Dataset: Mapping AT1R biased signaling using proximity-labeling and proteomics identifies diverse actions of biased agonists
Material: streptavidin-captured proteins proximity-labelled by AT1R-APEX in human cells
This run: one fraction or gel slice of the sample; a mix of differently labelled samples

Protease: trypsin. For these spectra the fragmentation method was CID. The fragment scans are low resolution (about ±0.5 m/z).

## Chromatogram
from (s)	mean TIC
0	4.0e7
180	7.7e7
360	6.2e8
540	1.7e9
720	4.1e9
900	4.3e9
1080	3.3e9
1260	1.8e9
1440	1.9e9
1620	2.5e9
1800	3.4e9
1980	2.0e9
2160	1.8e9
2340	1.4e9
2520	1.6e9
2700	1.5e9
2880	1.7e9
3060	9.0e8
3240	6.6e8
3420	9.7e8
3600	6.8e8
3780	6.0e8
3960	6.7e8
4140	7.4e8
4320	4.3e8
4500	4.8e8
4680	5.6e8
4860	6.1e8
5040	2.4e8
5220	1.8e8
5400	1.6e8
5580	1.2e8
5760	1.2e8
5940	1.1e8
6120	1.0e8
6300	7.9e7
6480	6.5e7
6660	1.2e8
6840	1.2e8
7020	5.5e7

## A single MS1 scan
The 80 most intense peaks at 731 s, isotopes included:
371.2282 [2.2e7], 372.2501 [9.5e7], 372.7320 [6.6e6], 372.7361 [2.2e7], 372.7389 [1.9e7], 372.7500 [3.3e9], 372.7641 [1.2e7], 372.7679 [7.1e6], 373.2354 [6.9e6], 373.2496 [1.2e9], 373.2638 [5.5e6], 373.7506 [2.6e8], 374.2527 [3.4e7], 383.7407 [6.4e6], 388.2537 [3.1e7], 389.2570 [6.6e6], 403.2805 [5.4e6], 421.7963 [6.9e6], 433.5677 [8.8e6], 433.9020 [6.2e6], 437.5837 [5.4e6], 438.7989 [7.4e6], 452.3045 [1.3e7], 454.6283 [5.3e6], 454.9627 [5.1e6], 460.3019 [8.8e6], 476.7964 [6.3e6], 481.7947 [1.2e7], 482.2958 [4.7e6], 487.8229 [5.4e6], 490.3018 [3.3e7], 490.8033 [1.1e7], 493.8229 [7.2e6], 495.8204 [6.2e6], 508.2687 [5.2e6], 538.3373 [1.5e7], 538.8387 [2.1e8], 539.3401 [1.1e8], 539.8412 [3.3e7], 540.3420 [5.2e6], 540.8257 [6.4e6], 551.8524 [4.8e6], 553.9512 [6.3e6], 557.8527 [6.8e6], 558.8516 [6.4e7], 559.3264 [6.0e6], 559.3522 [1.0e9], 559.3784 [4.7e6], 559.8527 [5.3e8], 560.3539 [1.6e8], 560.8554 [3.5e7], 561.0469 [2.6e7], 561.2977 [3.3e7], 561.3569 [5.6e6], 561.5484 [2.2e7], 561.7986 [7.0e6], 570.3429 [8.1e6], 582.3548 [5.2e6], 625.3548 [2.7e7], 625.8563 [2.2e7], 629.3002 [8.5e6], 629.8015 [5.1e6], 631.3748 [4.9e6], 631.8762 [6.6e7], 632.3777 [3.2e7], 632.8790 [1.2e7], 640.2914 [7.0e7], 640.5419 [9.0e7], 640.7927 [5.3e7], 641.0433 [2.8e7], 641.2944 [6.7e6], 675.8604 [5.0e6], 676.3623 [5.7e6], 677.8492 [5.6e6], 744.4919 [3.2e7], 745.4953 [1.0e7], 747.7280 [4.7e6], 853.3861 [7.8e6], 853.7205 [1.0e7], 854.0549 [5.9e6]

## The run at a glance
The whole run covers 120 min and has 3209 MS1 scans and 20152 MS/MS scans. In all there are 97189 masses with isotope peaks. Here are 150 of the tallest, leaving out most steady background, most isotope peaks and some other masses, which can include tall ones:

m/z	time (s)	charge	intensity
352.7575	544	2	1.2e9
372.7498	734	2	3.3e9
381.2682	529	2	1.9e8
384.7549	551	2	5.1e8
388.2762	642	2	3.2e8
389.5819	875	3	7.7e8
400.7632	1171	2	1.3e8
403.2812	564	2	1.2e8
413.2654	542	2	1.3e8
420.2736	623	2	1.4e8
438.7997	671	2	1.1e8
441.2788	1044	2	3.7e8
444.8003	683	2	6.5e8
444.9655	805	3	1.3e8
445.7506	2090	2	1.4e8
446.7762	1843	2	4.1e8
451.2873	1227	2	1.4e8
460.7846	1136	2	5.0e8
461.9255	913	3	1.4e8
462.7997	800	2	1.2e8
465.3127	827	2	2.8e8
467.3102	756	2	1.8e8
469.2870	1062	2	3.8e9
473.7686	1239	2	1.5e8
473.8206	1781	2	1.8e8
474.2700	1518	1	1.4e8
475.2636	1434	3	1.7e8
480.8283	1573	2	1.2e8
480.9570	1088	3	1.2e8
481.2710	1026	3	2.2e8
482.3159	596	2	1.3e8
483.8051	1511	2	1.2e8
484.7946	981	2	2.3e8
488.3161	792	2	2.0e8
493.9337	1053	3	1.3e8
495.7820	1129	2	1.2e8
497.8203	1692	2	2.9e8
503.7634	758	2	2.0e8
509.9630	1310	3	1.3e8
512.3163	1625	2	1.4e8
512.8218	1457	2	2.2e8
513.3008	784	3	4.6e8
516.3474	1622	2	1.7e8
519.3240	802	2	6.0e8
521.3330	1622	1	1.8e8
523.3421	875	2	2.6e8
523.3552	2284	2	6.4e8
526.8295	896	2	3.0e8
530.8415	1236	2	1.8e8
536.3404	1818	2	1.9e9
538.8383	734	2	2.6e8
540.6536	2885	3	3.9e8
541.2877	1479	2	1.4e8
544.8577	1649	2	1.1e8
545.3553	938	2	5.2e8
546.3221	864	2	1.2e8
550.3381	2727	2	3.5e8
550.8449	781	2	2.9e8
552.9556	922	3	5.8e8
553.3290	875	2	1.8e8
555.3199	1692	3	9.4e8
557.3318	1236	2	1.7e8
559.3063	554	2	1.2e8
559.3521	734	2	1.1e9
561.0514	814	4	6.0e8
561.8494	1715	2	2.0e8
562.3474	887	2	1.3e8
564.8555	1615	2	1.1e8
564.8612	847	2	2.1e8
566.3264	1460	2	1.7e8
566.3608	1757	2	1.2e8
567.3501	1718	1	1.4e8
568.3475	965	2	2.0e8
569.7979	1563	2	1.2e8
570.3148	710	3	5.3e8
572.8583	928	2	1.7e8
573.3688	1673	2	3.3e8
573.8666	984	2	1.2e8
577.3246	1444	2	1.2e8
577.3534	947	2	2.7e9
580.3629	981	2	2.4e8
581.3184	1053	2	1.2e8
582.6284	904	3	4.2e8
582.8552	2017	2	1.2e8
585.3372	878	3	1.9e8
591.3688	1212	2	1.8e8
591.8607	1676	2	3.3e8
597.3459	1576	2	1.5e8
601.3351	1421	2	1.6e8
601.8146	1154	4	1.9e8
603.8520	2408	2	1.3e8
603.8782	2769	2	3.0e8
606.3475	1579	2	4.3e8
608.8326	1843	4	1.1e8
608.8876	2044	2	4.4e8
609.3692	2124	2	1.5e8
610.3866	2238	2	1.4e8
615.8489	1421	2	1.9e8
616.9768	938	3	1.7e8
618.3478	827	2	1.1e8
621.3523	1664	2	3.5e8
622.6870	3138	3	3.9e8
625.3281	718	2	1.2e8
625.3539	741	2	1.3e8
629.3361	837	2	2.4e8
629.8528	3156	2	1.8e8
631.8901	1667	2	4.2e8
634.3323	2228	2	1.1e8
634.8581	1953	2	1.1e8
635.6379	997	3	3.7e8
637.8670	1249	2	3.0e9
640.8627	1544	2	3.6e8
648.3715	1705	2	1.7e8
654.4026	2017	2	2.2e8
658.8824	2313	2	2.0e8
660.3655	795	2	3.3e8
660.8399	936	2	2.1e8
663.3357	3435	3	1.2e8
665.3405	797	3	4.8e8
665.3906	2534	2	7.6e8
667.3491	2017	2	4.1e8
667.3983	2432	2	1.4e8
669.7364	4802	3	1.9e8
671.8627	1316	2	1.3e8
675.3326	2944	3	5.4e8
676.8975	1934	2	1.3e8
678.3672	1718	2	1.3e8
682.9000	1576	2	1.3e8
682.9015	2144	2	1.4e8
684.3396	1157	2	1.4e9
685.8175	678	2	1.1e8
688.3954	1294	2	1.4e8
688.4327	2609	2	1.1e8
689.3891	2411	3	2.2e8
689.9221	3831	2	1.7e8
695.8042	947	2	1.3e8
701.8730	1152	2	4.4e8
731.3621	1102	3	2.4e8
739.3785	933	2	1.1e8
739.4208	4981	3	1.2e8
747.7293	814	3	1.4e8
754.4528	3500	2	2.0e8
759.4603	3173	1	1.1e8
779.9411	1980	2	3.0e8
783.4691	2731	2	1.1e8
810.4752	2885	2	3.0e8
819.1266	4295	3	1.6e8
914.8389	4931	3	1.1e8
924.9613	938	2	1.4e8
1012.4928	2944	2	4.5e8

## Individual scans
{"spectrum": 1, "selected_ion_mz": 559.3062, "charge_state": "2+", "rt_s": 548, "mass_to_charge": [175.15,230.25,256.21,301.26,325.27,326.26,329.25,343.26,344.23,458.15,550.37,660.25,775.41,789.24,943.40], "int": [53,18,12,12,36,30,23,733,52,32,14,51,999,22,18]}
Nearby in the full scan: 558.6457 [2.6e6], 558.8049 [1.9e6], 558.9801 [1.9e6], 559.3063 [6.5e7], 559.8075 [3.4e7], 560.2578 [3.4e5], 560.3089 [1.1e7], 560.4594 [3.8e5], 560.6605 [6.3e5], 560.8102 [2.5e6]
Top candidate: [TMT6plex]-VTTEDPAR
Est. probability: 0.99
Assigned peaks:
ion	m/z
y1	175.15
a1	301.26
y3-H2O	325.27
b1	329.25
y3	343.26
y4	458.15
b4	660.25
b5	775.41
y7	789.24
b7	943.40

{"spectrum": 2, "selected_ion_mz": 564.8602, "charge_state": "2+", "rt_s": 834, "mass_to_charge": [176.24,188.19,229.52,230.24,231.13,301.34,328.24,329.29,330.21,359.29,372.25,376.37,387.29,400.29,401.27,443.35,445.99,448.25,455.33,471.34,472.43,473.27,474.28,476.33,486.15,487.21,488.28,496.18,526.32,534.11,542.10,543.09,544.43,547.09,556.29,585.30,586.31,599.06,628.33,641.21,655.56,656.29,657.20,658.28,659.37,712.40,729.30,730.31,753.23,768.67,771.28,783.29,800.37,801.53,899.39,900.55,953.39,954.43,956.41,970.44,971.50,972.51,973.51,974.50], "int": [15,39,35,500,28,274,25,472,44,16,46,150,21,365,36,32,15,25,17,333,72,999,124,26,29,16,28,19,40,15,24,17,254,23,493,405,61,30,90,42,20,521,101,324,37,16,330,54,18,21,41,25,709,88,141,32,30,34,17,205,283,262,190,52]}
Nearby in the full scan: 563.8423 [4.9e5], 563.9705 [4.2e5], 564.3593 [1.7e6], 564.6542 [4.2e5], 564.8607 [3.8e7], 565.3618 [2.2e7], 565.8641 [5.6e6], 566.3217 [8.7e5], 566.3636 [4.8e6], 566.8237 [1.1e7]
Top candidate: [TMT6plex]-VAANAPK[TMT6plex]
Est. probability: 0.99
Assigned peaks:
ion	m/z
a1	301.34
b1	329.29
a2	372.25
y1	376.37
b2	400.29
b2 iso1	401.27
a3	443.35
b3	471.34
b3 iso1	472.43
y2	473.27
y2 iso1	474.28
y3-H2O	526.32
y3	544.43
precursor-H2O^2+	556.29
b4	585.30
b4 iso1	586.31
a5	628.33
b5	656.29
b5 iso1	657.20
y4	658.28
y4 iso1	659.37
y5	729.30
y5 iso1	730.31
y6	800.37
y6 iso1	801.53

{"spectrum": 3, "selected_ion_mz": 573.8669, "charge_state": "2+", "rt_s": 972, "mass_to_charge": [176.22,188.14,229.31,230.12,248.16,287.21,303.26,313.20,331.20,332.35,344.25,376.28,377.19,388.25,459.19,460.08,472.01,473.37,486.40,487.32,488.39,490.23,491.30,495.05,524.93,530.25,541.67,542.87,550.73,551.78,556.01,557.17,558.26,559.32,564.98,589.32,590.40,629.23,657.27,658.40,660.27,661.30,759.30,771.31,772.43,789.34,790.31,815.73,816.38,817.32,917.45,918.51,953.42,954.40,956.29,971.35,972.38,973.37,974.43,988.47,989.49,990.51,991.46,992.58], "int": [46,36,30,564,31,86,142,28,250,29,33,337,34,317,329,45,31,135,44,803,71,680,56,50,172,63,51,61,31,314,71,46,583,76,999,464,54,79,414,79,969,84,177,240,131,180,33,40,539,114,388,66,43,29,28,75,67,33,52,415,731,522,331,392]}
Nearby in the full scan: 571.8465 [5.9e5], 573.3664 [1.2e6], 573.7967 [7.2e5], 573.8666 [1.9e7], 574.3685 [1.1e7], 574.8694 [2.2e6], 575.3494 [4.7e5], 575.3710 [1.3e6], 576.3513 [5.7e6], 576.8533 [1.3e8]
Top candidate: [TMT6plex]-TGVAVNK[TMT6plex]
Est. probability: 0.99
Assigned peaks:
ion	m/z
a1	303.26
b1	331.20
y1	376.28
y1 iso1	377.19
b2	388.25
a3	459.19
y2-NH3	473.37
b3	487.32
b3 iso1	488.39
y2	490.23
y2 iso1	491.30
a4	530.25
b4	558.26
b4 iso1	559.32
precursor-H2O^2+	564.98
y3	589.32
y3 iso1	590.40
b5	657.27
b5 iso1	658.40
y4	660.27
y4 iso1	661.30
y5	759.30
b6	771.31
b6 iso1	772.43
y6	816.38
y6 iso1	817.32

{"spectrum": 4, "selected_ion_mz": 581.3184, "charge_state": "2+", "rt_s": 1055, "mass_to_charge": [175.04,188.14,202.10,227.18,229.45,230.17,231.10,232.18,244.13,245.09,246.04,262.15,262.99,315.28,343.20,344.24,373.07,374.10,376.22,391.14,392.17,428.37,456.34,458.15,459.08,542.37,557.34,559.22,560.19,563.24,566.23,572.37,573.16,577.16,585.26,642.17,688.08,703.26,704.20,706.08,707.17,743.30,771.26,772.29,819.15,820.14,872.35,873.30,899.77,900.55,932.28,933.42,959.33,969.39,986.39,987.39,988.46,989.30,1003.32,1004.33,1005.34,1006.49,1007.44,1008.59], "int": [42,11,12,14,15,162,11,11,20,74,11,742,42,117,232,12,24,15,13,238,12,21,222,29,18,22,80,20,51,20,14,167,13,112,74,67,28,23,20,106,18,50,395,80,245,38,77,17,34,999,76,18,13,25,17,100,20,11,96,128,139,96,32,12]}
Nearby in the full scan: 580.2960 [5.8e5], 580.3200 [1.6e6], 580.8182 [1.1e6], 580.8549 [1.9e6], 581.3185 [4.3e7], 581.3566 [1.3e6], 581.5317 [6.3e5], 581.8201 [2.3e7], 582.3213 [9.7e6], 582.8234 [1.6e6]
Top candidate: [TMT6plex]-LLEGEESR
Est. probability: 0.99
Assigned peaks:
ion	m/z
y1	175.04
y2-NH3	245.09
y2	262.15
a1	315.28
b1	343.20
y3-H2O	373.07
y3	391.14
y3 iso1	392.17
a2	428.37
b2	456.34
a3	557.34
y5-NH3	560.19
precursor-H2O^2+	572.37
y5	577.16
b3	585.26
b4	642.17
y6-H2O	688.08
y6	706.08
y6 iso1	707.17
a5	743.30
b5	771.26
b5 iso1	772.29
y7	819.15
y7 iso1	820.14
a6	872.35
b6	900.55
b7-H2O	969.39
b7	987.39
b7 iso1	988.46

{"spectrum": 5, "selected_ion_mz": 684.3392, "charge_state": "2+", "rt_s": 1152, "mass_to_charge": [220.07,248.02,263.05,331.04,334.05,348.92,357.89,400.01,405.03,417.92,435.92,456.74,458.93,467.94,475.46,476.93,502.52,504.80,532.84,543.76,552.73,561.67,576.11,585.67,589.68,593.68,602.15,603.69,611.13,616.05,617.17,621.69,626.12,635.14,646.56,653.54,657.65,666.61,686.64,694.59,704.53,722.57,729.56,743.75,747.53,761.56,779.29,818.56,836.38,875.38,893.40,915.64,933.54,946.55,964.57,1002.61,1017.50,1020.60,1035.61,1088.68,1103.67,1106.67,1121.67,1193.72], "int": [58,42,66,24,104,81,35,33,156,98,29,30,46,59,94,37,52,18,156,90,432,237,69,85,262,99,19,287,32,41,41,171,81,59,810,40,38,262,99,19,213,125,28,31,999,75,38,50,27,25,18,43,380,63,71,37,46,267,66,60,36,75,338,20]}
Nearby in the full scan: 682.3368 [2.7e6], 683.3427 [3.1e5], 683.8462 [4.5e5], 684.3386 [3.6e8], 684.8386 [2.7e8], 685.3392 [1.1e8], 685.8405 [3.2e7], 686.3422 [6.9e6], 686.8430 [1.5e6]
Top candidate: VFTSWTGGGAAASR
Est. probability: 0.99
Assigned peaks:
ion	m/z
y5	475.46
y12-H2O^2+	552.73
y12^2+	561.67
y7	589.68
b5-H2O	603.69
b5	621.69
y13-H2O^2+	626.12
y13^2+	635.14
y8	646.56
a6	694.59
b6-H2O	704.53
b6	722.57
y9-H2O	729.56
y9	747.53
b7-H2O	761.56
b8-H2O	818.56
b8	836.38
y10-H2O	915.64
y10	933.54
b10-H2O	946.55
b10	964.57
y11-H2O	1002.61
b11-H2O	1017.50
y11	1020.60
b11	1035.61
b12-H2O	1088.68
y12-H2O	1103.67
b12	1106.67
y12	1121.67
b13	1193.72

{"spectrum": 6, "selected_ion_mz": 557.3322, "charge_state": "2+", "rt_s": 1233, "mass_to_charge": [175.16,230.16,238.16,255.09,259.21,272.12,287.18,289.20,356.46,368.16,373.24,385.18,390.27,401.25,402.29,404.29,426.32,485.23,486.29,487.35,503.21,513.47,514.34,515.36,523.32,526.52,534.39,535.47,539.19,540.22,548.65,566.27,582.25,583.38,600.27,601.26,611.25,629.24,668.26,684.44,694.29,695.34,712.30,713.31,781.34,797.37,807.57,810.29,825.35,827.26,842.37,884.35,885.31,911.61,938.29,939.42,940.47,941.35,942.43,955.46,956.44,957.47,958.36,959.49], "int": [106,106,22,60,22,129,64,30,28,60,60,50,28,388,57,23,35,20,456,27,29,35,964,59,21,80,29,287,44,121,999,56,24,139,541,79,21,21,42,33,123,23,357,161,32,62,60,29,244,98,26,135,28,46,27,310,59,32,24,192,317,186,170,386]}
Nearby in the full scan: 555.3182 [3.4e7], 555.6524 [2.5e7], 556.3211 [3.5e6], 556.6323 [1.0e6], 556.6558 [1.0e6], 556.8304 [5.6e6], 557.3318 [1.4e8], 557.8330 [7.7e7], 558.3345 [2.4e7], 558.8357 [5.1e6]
Top candidate: [TMT6plex]-GNIPTLNR
Est. probability: 0.99
Assigned peaks:
ion	m/z
y1	175.16
y2-NH3	272.12
b1	287.18
y2	289.20
y3-NH3	385.18
b2	401.25
y4-H2O	485.23
a3	486.29
y4	503.21
b3	514.34
b3 iso1	515.36
precursor-H2O^2+	548.65
y5-H2O	582.25
y5	600.27
y5 iso1	601.26
b4	611.25
b5-H2O	694.29
b5	712.30
y6	713.31
a6	797.37
y7-NH3	810.29
b6	825.35
y7	827.26
b7	939.42
b7 iso1	940.47

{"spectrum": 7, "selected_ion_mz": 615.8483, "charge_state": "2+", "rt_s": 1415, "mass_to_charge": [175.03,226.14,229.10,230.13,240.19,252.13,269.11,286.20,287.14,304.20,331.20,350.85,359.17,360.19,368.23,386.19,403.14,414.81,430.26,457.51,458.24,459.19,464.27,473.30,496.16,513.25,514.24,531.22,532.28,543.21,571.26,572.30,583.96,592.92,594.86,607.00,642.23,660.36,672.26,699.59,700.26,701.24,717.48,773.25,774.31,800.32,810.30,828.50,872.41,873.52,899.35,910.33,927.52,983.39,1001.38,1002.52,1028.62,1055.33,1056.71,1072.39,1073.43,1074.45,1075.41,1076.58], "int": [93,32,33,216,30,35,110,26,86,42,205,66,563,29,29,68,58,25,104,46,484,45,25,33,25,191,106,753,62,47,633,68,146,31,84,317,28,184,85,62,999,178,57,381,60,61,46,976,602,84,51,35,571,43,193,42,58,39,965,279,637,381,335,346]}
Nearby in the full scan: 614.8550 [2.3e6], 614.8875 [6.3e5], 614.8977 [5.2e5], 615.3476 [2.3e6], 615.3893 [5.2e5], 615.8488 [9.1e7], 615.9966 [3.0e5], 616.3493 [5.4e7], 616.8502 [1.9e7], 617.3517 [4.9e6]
Top candidate: [TMT6plex]-EVLEQVER
Est. probability: 0.99
Assigned peaks:
ion	m/z
y1	175.03
y2-H2O	286.20
y2-NH3	287.14
y2	304.20
a1	331.20
b1	359.17
b1 iso1	360.19
y3-NH3	386.19
y3	403.14
a2	430.26
b2	458.24
b2 iso1	459.19
y4-H2O	513.25
y4	531.22
y4 iso1	532.28
a3	543.21
b3	571.26
b3 iso1	572.30
precursor-H2O^2+	607.00
y5-H2O	642.23
y5	660.36
b4	700.26
b4 iso1	701.24
y6	773.25
y6 iso1	774.31
b5-H2O	810.30
b5	828.50
y7	872.41
y7 iso1	873.52
b6-NH3	910.33
b6	927.52
a7	1028.62
b7	1056.71

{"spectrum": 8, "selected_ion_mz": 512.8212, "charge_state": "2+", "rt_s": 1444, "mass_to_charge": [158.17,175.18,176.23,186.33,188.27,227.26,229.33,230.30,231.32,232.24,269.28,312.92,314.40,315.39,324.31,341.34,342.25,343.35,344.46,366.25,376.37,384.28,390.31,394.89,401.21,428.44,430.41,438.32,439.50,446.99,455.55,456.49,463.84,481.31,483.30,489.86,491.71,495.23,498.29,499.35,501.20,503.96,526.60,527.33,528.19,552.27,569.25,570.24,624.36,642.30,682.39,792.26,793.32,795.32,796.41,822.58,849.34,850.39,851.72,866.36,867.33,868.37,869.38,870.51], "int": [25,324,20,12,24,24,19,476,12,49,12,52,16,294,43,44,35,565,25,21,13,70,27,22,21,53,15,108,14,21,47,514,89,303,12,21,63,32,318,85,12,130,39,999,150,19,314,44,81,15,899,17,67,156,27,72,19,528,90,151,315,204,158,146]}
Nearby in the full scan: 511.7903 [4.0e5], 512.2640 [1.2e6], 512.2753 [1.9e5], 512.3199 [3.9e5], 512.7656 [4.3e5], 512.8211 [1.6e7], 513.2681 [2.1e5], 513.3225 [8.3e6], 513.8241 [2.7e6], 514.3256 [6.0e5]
Top candidate: [TMT6plex]-IIAPPER
Est. probability: 0.95
Assigned peaks:
ion	m/z
y1-NH3	158.17
y1	175.18
a1	315.39
b1	343.35
y3-NH3	384.28
y3	401.21
a2	428.44
b2-H2O	438.32
b2-H2O iso1	439.50
b2	456.49
y4	498.29
precursor-H2O^2+	503.96
b3	527.33
b3 iso1	528.19
y5	569.25
y5 iso1	570.24
b4	624.36
y6	682.39
a6	822.58
b6	850.39

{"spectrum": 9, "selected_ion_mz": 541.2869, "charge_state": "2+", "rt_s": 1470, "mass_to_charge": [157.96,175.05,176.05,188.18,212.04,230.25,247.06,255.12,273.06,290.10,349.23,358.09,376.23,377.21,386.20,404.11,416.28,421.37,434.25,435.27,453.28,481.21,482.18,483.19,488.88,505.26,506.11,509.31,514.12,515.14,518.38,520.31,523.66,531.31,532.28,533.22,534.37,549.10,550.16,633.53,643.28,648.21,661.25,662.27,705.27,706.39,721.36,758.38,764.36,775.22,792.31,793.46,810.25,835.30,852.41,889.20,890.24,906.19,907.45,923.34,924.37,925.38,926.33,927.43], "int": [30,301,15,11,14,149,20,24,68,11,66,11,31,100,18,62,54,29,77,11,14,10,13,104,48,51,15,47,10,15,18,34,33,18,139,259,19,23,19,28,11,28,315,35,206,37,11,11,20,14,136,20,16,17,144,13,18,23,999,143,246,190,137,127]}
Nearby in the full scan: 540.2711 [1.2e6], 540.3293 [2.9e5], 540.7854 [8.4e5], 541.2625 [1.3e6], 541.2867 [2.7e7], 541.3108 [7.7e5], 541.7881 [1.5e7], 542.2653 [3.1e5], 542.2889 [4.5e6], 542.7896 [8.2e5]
Top candidate: [TMT6plex]-FGVQMDR
Est. probability: 0.99
Assigned peaks:
ion	m/z
y1-NH3	157.96
y1	175.05
y2-NH3	273.06
a1	349.23
b1	377.21
y3-NH3	404.11
b2-H2O	416.28
b2	434.25
b2 iso1	435.27
a3	505.26
precursor-H2O^2+	532.28
b3	533.22
b3 iso1	534.37
y4	549.10
y5	648.21
b4	661.25
b4 iso1	662.27
y6	705.27
y6 iso1	706.39
a5	764.36
b5	792.31
b5 iso1	793.46
b6	907.45

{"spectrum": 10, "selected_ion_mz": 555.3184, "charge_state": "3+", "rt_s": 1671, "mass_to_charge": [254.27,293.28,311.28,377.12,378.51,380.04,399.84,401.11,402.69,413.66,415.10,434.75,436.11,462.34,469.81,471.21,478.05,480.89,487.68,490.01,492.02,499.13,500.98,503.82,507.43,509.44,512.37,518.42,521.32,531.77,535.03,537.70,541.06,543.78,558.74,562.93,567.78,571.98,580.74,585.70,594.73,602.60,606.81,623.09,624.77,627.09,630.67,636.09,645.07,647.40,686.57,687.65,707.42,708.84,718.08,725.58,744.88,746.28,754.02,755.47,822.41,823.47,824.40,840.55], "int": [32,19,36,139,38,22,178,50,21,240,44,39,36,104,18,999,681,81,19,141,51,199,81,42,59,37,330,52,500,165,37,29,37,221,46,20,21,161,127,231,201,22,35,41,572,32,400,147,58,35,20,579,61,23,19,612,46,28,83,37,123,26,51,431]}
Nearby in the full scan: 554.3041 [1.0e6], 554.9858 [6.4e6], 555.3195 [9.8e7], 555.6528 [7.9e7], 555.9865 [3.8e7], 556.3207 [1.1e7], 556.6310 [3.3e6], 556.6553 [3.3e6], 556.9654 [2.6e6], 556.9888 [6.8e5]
Top candidate: [TMT6plex]-STLVGHDTFTK[TMT6plex]
Est. probability: 0.85
Assigned peaks:
ion	m/z
b3	531.77
b9-H2O^2+	585.70
b9^2+	594.73
y3	624.77
b4	630.67
b10-H2O^2+	636.09
b10^2+	645.07
b5	687.65
y4	725.58
y5	840.55

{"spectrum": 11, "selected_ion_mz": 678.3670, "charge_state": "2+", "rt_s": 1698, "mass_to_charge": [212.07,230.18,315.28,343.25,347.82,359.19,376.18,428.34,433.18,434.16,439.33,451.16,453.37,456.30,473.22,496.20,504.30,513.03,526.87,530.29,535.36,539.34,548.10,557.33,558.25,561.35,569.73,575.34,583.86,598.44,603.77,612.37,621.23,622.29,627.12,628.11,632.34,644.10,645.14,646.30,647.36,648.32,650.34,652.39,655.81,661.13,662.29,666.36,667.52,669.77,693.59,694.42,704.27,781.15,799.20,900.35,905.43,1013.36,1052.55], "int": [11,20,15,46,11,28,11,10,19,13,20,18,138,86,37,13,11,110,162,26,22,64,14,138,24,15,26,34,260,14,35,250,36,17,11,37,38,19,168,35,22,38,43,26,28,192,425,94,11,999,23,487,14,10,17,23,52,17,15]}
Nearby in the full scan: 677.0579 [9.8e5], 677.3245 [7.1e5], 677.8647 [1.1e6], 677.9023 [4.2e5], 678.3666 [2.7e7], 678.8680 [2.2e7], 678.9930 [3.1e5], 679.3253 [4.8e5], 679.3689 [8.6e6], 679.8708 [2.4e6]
Top candidate: [TMT6plex]-IITHPNFNGN
Est. probability: 0.99
Assigned peaks:
ion	m/z
b1	343.25
y4	451.16
b6^2+	453.37
b2	456.30
b7^2+	526.87
b3-H2O	539.34
b3	557.33
b3 iso1	558.25
b8^2+	583.86
b9^2+	612.37
y6	662.29
a4	666.36
precursor-H2O^2+	669.77
b4	694.42
y8	900.35
b6	905.43
b7	1052.55

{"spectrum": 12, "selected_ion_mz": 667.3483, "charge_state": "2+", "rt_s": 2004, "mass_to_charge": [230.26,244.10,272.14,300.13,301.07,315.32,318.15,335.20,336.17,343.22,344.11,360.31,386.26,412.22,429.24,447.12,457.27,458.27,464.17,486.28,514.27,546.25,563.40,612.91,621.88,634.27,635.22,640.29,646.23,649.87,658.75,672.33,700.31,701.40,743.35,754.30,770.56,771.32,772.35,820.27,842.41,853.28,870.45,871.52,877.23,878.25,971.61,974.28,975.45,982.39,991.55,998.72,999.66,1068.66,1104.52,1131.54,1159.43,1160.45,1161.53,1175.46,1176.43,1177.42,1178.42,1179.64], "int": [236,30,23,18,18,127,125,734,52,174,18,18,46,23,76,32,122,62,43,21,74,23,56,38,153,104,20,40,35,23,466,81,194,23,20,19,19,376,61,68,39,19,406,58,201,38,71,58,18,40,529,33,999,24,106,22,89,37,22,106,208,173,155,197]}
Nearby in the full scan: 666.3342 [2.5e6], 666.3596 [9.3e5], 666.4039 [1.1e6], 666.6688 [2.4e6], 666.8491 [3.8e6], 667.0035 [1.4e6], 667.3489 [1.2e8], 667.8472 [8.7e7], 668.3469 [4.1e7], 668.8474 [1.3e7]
Top candidate: [TMT6plex]-INGWAVEC[Carbamidomethyl]R
Est. probability: 0.99
Assigned peaks:
ion	m/z
a1	315.32
y2-NH3 or y5^2+	318.15
y2	335.20
b1	343.22
a2	429.24
y3-NH3	447.12
b2	457.27
y3	464.17
a3	486.28
b3	514.27
y4-NH3	546.25
y4	563.40
y5	634.27
y5 iso1	635.22
a4	672.33
b4	700.31
b4 iso1	701.40
a5	743.35
b5	771.32
b5 iso1	772.35
y6	820.27
a6	842.41
b6	870.45
b6 iso1	871.52
y7	877.23
y7 iso1	878.25
a7	971.61
y8-NH3	974.28
y8-NH3 iso1	975.45
b7-NH3	982.39
y8	991.55
b7	999.66
a8	1131.54
b8	1159.43
b8 iso1	1160.45

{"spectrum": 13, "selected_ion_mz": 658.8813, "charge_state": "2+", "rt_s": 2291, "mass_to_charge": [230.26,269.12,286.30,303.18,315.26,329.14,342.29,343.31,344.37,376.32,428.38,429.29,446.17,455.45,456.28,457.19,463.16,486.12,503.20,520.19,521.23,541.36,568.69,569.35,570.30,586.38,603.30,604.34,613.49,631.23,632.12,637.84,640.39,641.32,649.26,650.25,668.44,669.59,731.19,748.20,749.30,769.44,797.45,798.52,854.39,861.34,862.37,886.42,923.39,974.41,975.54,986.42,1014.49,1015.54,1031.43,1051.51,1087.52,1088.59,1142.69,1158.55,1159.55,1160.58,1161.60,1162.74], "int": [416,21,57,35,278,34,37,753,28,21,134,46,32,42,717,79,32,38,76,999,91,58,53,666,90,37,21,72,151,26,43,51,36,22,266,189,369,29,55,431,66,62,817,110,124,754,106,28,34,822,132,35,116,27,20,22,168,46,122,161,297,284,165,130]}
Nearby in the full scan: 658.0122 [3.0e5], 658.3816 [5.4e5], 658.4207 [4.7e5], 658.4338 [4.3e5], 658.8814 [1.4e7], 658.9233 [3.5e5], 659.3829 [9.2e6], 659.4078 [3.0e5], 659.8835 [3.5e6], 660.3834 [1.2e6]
Top candidate: [TMT6plex]-LIIVEGC[Carbamidomethyl]QR
Est. probability: 0.99
Assigned peaks:
ion	m/z
y2	303.18
a1	315.26
b1	343.31
a2	428.38
y3-NH3	446.17
b2	456.28
b2 iso1	457.19
y3	463.16
y4-NH3	503.20
y4	520.19
y4 iso1	521.23
a3	541.36
b3	569.35
b3 iso1	570.30
y5-H2O	631.23
y5-NH3	632.12
a4	640.39
y5	649.26
b4	668.44
b4 iso1	669.59
y6-NH3	731.19
y6	748.20
y6 iso1	749.30
a5	769.44
b5	797.45
b5 iso1	798.52
b6	854.39
y7	861.34
y7 iso1	862.37
y8	974.41
y8 iso1	975.54
b7	1014.49
b7 iso1	1015.54
b8	1142.69

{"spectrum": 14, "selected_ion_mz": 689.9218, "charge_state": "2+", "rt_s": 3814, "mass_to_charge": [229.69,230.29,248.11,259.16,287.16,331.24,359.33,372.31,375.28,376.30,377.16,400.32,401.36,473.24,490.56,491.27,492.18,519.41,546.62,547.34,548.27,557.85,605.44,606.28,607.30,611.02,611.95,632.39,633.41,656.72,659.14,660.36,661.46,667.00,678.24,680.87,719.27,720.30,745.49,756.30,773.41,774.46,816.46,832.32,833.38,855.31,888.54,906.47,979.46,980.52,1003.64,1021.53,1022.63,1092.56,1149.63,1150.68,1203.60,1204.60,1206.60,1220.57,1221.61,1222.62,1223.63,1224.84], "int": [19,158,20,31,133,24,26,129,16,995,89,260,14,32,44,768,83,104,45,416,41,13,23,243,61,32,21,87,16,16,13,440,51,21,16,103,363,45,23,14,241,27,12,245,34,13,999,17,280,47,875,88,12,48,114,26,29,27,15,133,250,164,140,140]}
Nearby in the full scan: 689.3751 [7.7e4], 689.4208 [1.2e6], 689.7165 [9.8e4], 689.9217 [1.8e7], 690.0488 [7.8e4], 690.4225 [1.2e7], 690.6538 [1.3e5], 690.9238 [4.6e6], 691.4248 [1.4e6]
Top candidate: [TMT6plex]-GLFIIDDK[TMT6plex]
Est. probability: 0.99
Assigned peaks:
ion	m/z
a1	259.16
b1	287.16
y1-NH3	359.33
a2	372.31
y1	376.30
y1 iso1	377.16
b2	400.32
b2 iso1	401.36
y2-H2O	473.24
y6^2+	490.56
y2	491.27
y2 iso1	492.18
a3	519.41
b3	547.34
b3 iso1	548.27
y3	606.28
y3 iso1	607.30
a4	632.39
b4	660.36
b4 iso1	661.46
precursor-H2O^2+	680.87
y4	719.27
y4 iso1	720.30
a5	745.49
b5	773.41
b5 iso1	774.46
y5	832.32
y5 iso1	833.38
b6	888.54
y6	979.46
y6 iso1	980.52
b7	1003.64
y7	1092.56

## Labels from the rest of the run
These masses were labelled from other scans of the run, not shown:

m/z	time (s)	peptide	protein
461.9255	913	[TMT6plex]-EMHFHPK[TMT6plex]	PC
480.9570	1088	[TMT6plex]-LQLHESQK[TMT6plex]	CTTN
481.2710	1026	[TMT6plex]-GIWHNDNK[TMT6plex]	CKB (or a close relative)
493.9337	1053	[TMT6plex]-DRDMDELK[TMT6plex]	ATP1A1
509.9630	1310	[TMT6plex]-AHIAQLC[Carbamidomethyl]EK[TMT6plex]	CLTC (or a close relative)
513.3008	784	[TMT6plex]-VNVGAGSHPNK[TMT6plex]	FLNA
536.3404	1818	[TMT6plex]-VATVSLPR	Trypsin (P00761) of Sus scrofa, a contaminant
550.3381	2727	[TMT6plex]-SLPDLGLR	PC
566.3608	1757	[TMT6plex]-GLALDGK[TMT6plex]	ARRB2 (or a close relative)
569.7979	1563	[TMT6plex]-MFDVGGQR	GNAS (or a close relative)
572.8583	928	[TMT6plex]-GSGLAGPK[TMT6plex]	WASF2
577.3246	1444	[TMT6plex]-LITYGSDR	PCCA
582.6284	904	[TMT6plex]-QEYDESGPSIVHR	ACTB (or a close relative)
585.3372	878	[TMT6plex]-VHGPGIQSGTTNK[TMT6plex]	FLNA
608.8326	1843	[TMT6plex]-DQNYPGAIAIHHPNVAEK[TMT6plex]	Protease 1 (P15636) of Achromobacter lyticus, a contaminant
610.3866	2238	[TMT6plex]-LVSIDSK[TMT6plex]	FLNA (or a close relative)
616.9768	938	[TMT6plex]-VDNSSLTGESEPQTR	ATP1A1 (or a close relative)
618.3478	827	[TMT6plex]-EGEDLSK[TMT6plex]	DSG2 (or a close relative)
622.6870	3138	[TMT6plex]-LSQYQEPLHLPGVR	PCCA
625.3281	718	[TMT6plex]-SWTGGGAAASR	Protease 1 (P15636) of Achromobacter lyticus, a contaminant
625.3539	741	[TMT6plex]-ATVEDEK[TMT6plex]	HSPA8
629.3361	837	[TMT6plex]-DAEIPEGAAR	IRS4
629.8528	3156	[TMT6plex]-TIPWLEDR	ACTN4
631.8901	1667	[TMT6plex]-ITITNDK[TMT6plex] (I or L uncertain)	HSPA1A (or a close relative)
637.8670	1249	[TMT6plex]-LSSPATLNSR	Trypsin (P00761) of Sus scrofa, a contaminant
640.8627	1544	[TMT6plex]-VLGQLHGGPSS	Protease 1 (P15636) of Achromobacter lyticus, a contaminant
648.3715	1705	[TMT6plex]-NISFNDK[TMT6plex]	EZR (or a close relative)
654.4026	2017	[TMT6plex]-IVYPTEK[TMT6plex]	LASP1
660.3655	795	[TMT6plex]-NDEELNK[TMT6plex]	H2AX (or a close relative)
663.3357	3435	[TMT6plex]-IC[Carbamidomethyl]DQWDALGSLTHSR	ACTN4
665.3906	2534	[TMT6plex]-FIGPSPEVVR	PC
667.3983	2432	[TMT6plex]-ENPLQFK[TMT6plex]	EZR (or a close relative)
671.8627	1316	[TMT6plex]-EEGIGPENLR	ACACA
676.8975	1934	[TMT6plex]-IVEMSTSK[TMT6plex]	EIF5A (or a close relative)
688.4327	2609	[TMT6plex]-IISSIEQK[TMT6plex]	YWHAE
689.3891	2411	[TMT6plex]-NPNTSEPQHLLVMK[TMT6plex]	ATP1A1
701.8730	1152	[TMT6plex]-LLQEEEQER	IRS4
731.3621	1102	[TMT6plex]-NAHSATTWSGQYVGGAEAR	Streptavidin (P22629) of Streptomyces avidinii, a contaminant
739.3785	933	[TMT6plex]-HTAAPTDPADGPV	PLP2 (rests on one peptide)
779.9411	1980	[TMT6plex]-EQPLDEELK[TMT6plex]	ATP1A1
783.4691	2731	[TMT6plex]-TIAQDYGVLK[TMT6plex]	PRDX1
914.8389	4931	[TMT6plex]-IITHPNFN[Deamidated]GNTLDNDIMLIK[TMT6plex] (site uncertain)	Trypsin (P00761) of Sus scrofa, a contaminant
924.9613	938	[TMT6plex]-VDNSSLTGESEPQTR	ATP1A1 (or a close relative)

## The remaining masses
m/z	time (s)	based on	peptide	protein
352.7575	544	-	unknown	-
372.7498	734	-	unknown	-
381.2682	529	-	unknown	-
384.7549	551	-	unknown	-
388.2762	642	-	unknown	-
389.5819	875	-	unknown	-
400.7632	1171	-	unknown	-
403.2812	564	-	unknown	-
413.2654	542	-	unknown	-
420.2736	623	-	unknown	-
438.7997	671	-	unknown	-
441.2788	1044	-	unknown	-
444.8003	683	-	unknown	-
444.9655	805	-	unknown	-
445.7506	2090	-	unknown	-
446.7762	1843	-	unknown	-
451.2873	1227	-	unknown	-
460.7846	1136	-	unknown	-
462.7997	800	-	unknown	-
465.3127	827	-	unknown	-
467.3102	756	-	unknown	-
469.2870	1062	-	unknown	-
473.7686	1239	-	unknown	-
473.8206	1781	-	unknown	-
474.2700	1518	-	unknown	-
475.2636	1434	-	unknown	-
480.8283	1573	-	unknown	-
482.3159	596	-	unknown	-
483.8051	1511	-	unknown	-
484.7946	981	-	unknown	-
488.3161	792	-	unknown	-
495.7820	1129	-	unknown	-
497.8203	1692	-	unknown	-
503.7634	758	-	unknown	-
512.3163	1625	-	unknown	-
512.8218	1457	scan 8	[TMT6plex]-IIAPPER	ACTB (or a close relative)
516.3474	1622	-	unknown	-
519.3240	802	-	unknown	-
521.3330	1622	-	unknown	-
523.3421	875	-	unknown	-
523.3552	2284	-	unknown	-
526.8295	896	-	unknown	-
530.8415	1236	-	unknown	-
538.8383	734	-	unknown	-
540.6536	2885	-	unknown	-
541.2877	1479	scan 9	[TMT6plex]-FGVQMDR	CTTN
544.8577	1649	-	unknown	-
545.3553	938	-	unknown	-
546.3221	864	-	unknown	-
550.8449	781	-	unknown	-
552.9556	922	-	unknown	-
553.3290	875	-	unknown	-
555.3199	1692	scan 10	[TMT6plex]-STLVGHDTFTK[TMT6plex]	Streptavidin (P22629) of Streptomyces avidinii, a contaminant
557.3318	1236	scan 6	[TMT6plex]-GNIPTLNR	ACACA
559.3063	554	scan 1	[TMT6plex]-VTTEDPAR	PC
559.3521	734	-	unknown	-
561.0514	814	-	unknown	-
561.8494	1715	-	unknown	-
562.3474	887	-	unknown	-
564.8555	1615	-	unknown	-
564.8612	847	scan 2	[TMT6plex]-VAANAPK[TMT6plex]	CLTC
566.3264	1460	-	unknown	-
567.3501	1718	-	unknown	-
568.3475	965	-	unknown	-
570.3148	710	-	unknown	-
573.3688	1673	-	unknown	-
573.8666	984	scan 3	[TMT6plex]-TGVAVNK[TMT6plex]	FLNA
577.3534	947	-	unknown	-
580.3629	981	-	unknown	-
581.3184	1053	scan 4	[TMT6plex]-LLEGEESR	KRT1 (or a close relative), a contaminant
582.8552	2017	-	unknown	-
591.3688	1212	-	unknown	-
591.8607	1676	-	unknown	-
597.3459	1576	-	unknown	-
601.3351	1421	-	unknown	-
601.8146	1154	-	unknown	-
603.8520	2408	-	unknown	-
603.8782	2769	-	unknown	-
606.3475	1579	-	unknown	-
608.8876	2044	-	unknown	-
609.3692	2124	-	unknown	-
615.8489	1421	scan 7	[TMT6plex]-EVLEQVER	YES1 (or a close relative)
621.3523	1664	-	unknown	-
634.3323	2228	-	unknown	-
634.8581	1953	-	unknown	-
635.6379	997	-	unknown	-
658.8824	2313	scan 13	[TMT6plex]-LIIVEGC[Carbamidomethyl]QR	ATP1A1 (or a close relative)
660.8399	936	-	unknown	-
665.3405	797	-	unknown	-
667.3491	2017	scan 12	[TMT6plex]-INGWAVEC[Carbamidomethyl]R	PCCA
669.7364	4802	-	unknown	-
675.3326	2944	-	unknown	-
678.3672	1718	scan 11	[TMT6plex]-IITHPNFNGN	Trypsin (P00761) of Sus scrofa, a contaminant
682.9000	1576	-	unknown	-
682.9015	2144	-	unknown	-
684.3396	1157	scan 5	VFTSWTGGGAAASR	Protease 1 (P15636) of Achromobacter lyticus, a contaminant
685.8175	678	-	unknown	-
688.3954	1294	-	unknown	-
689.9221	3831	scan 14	[TMT6plex]-GLFIIDDK[TMT6plex]	PRDX1 (or a close relative)
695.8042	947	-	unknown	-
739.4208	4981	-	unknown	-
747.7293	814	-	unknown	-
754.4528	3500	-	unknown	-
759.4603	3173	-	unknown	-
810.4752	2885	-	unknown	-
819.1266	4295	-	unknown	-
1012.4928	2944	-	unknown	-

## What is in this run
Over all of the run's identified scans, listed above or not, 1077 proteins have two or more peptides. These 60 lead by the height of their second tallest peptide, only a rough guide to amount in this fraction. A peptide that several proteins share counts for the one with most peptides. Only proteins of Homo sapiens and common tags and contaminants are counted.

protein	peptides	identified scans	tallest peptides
Trypsin (P00761, Sus scrofa), a common contaminant	15	60	3.0e9 1.9e9 1.3e8
Actin, cytoplasmic 1 (ACTB, P60709)	26	78	6.4e8 4.3e8 4.2e8
Propionyl-CoA carboxylase alpha chain, mitochondrial (PCCA, P05165)	45	78	4.1e8 3.9e8 2.3e8
Protease 1 (P15636, Achromobacter lyticus), a common contaminant	18	28	1.4e9 3.6e8 1.2e8
Pyruvate carboxylase, mitochondrial (PC, P11498)	66	96	7.6e8 3.5e8 1.4e8
Streptavidin (P22629, Streptomyces avidinii), a common contaminant	21	41	9.4e8 2.4e8 4.7e7
Insulin receptor substrate 4 (IRS4, O14654)	32	37	4.4e8 2.4e8 5.3e7
Sodium/potassium-transporting ATPase subunit alpha-1 (ATP1A1, P05023)	33	47	3.0e8 2.2e8 2.0e8
Tubulin alpha-1B chain (TUBA1B, P68363) (or a close relative)	22	26	3.8e8 2.0e8 4.7e7
Filamin-A (FLNA, P21333)	62	69	4.6e8 1.9e8 1.4e8
Heat shock 70 kDa protein 1A (HSPA1A, P0DMV8)	27	36	4.2e8 1.8e8 1.1e8
Ezrin (EZR, P15311)	19	20	1.7e8 1.4e8 8.6e7
Acetyl-CoA carboxylase 1 (ACACA, Q13085)	70	87	1.7e8 1.3e8 9.0e7
Clathrin heavy chain 1 (CLTC, Q00610)	52	59	2.1e8 1.3e8 4.3e7
Heat shock cognate 71 kDa protein (HSPA8, P11142)	17	19	1.7e8 1.3e8 5.3e7
Alpha-actinin-4 (ACTN4, O43707)	40	54	1.8e8 1.2e8 8.1e7
Src substrate cortactin (CTTN, Q14247)	18	20	1.4e8 1.2e8 5.0e7
Peroxiredoxin-1 (PRDX1, Q06830)	8	14	1.7e8 1.1e8 8.4e7
Keratin, type II cytoskeletal 1 (KRT1, P04264), a common contaminant	13	16	1.2e8 1.0e8 3.1e7
Tyrosine-protein kinase Yes (YES1, P07947)	12	12	1.9e8 8.7e7 4.6e7
Beta-arrestin-2 (ARRB2, P32121)	4	4	1.2e8 6.9e7 3.1e5
Keratin, type II cytoskeletal 2 epidermal (KRT2, P35908), a common contaminant	14	15	1.1e8 6.8e7 5.6e7
Filamin-B (FLNB, O75369)	36	37	8.6e7 6.1e7 4.2e7
Catenin delta-1 (CTNND1, O60716)	25	28	8.2e7 5.7e7 3.5e7
Band 4.1-like protein 2 (EPB41L2, O43491)	22	26	9.0e7 5.5e7 5.5e7
Junction plakoglobin (JUP, P14923)	20	25	8.3e7 5.4e7 2.9e7
Guanine nucleotide-binding protein G(s) subunit alpha isoforms short (GNAS, P63092)	12	12	1.2e8 5.3e7 3.3e7
Actin-binding protein WASF2 (WASF2, Q9Y6W5)	8	8	1.7e8 5.3e7 1.0e7
Ubiquitin-ribosomal protein eS31 fusion protein (RPS27A, P62979) (or a close relative)	4	6	2.7e8 5.0e7 1.0e6
Integrin beta-1 (ITGB1, P05556)	7	8	5.9e7 4.8e7 1.4e7
14-3-3 protein epsilon (YWHAE, P62258)	6	7	1.1e8 4.7e7 8.9e6
Elongation factor 2 (EEF2, P13639)	20	22	5.0e7 4.6e7 3.0e7
Synaptosomal-associated protein 23 (SNAP23, O00161)	13	19	9.4e7 4.5e7 2.2e7
Plastin-3 (PLS3, P13797)	18	20	6.4e7 4.3e7 2.9e7
Calponin-3 (CNN3, Q15417)	6	6	4.0e7 4.0e7 7.1e6
Abl interactor 1 (ABI1, Q8IZP0)	6	8	4.5e7 3.9e7 1.8e7
ADP/ATP translocase 2 (SLC25A5, P05141) (or a close relative)	4	4	3.7e7 3.6e7 4.9e6
Methylcrotonoyl-CoA carboxylase subunit alpha, mitochondrial (MCCC1, Q96RQ3)	27	38	1.1e8 3.4e7 8.9e6
Afadin (AFDN, P55196)	30	33	4.0e7 3.4e7 3.1e7
Tight junction protein 1 (TJP1, Q07157)	19	19	5.1e7 3.4e7 2.3e7
Lipolysis-stimulated lipoprotein receptor (LSR, Q86X29)	14	16	3.4e7 3.4e7 2.9e7
Peroxiredoxin-2 (PRDX2, P32119)	6	7	7.8e7 3.4e7 2.0e7
Solute carrier family 12 member 2 (SLC12A2, P55011)	8	9	4.5e7 3.3e7 1.6e7
Cell cycle control protein 50A (TMEM30A, Q9NV96)	2	2	3.4e7 3.2e7
Annexin A7 (ANXA7, P20073)	5	7	4.0e7 3.1e7 1.9e7
Spectrin alpha chain, non-erythrocytic 1 (SPTAN1, Q13813)	24	24	3.8e7 2.9e7 2.5e7
Peptidyl-prolyl cis-trans isomerase FKBP4 (FKBP4, Q02790)	7	8	5.7e7 2.8e7 2.6e7
Protein enabled homolog (ENAH, Q8N8S7)	6	6	3.4e7 2.8e7 1.2e7
Band 4.1-like protein 3 (EPB41L3, Q9Y2J2)	16	17	6.4e7 2.7e7 2.7e7
Peripheral plasma membrane protein CASK (CASK, O14936)	14	15	3.1e7 2.7e7 2.2e7
Plakophilin-2 (PKP2, Q99959)	13	13	3.2e7 2.7e7 1.4e7
Desmoglein-2 (DSG2, Q14126)	26	30	1.1e8 2.6e7 2.0e7
182 kDa tankyrase-1-binding protein (TNKS1BP1, Q9C0C2)	17	17	2.8e7 2.6e7 1.1e7
Treacle protein (TCOF1, Q13428)	16	17	7.2e7 2.6e7 2.6e7
Sarcoplasmic/endoplasmic reticulum calcium ATPase 2 (ATP2A2, P16615)	10	10	3.8e7 2.6e7 1.1e7
Myristoylated alanine-rich C-kinase substrate (MARCKS, P29966)	8	8	4.0e7 2.6e7 1.3e7
Histone H2AX (H2AX, P16104)	3	3	3.3e8 2.6e7 1.3e6
Microtubule-associated protein 1B (MAP1B, P46821)	22	22	2.4e7 2.4e7 2.2e7
Disks large homolog 1 (DLG1, Q12959)	20	20	3.1e7 2.4e7 2.0e7
Lipoma-preferred partner (LPP, Q93052)	8	10	3.2e7 2.4e7 1.6e7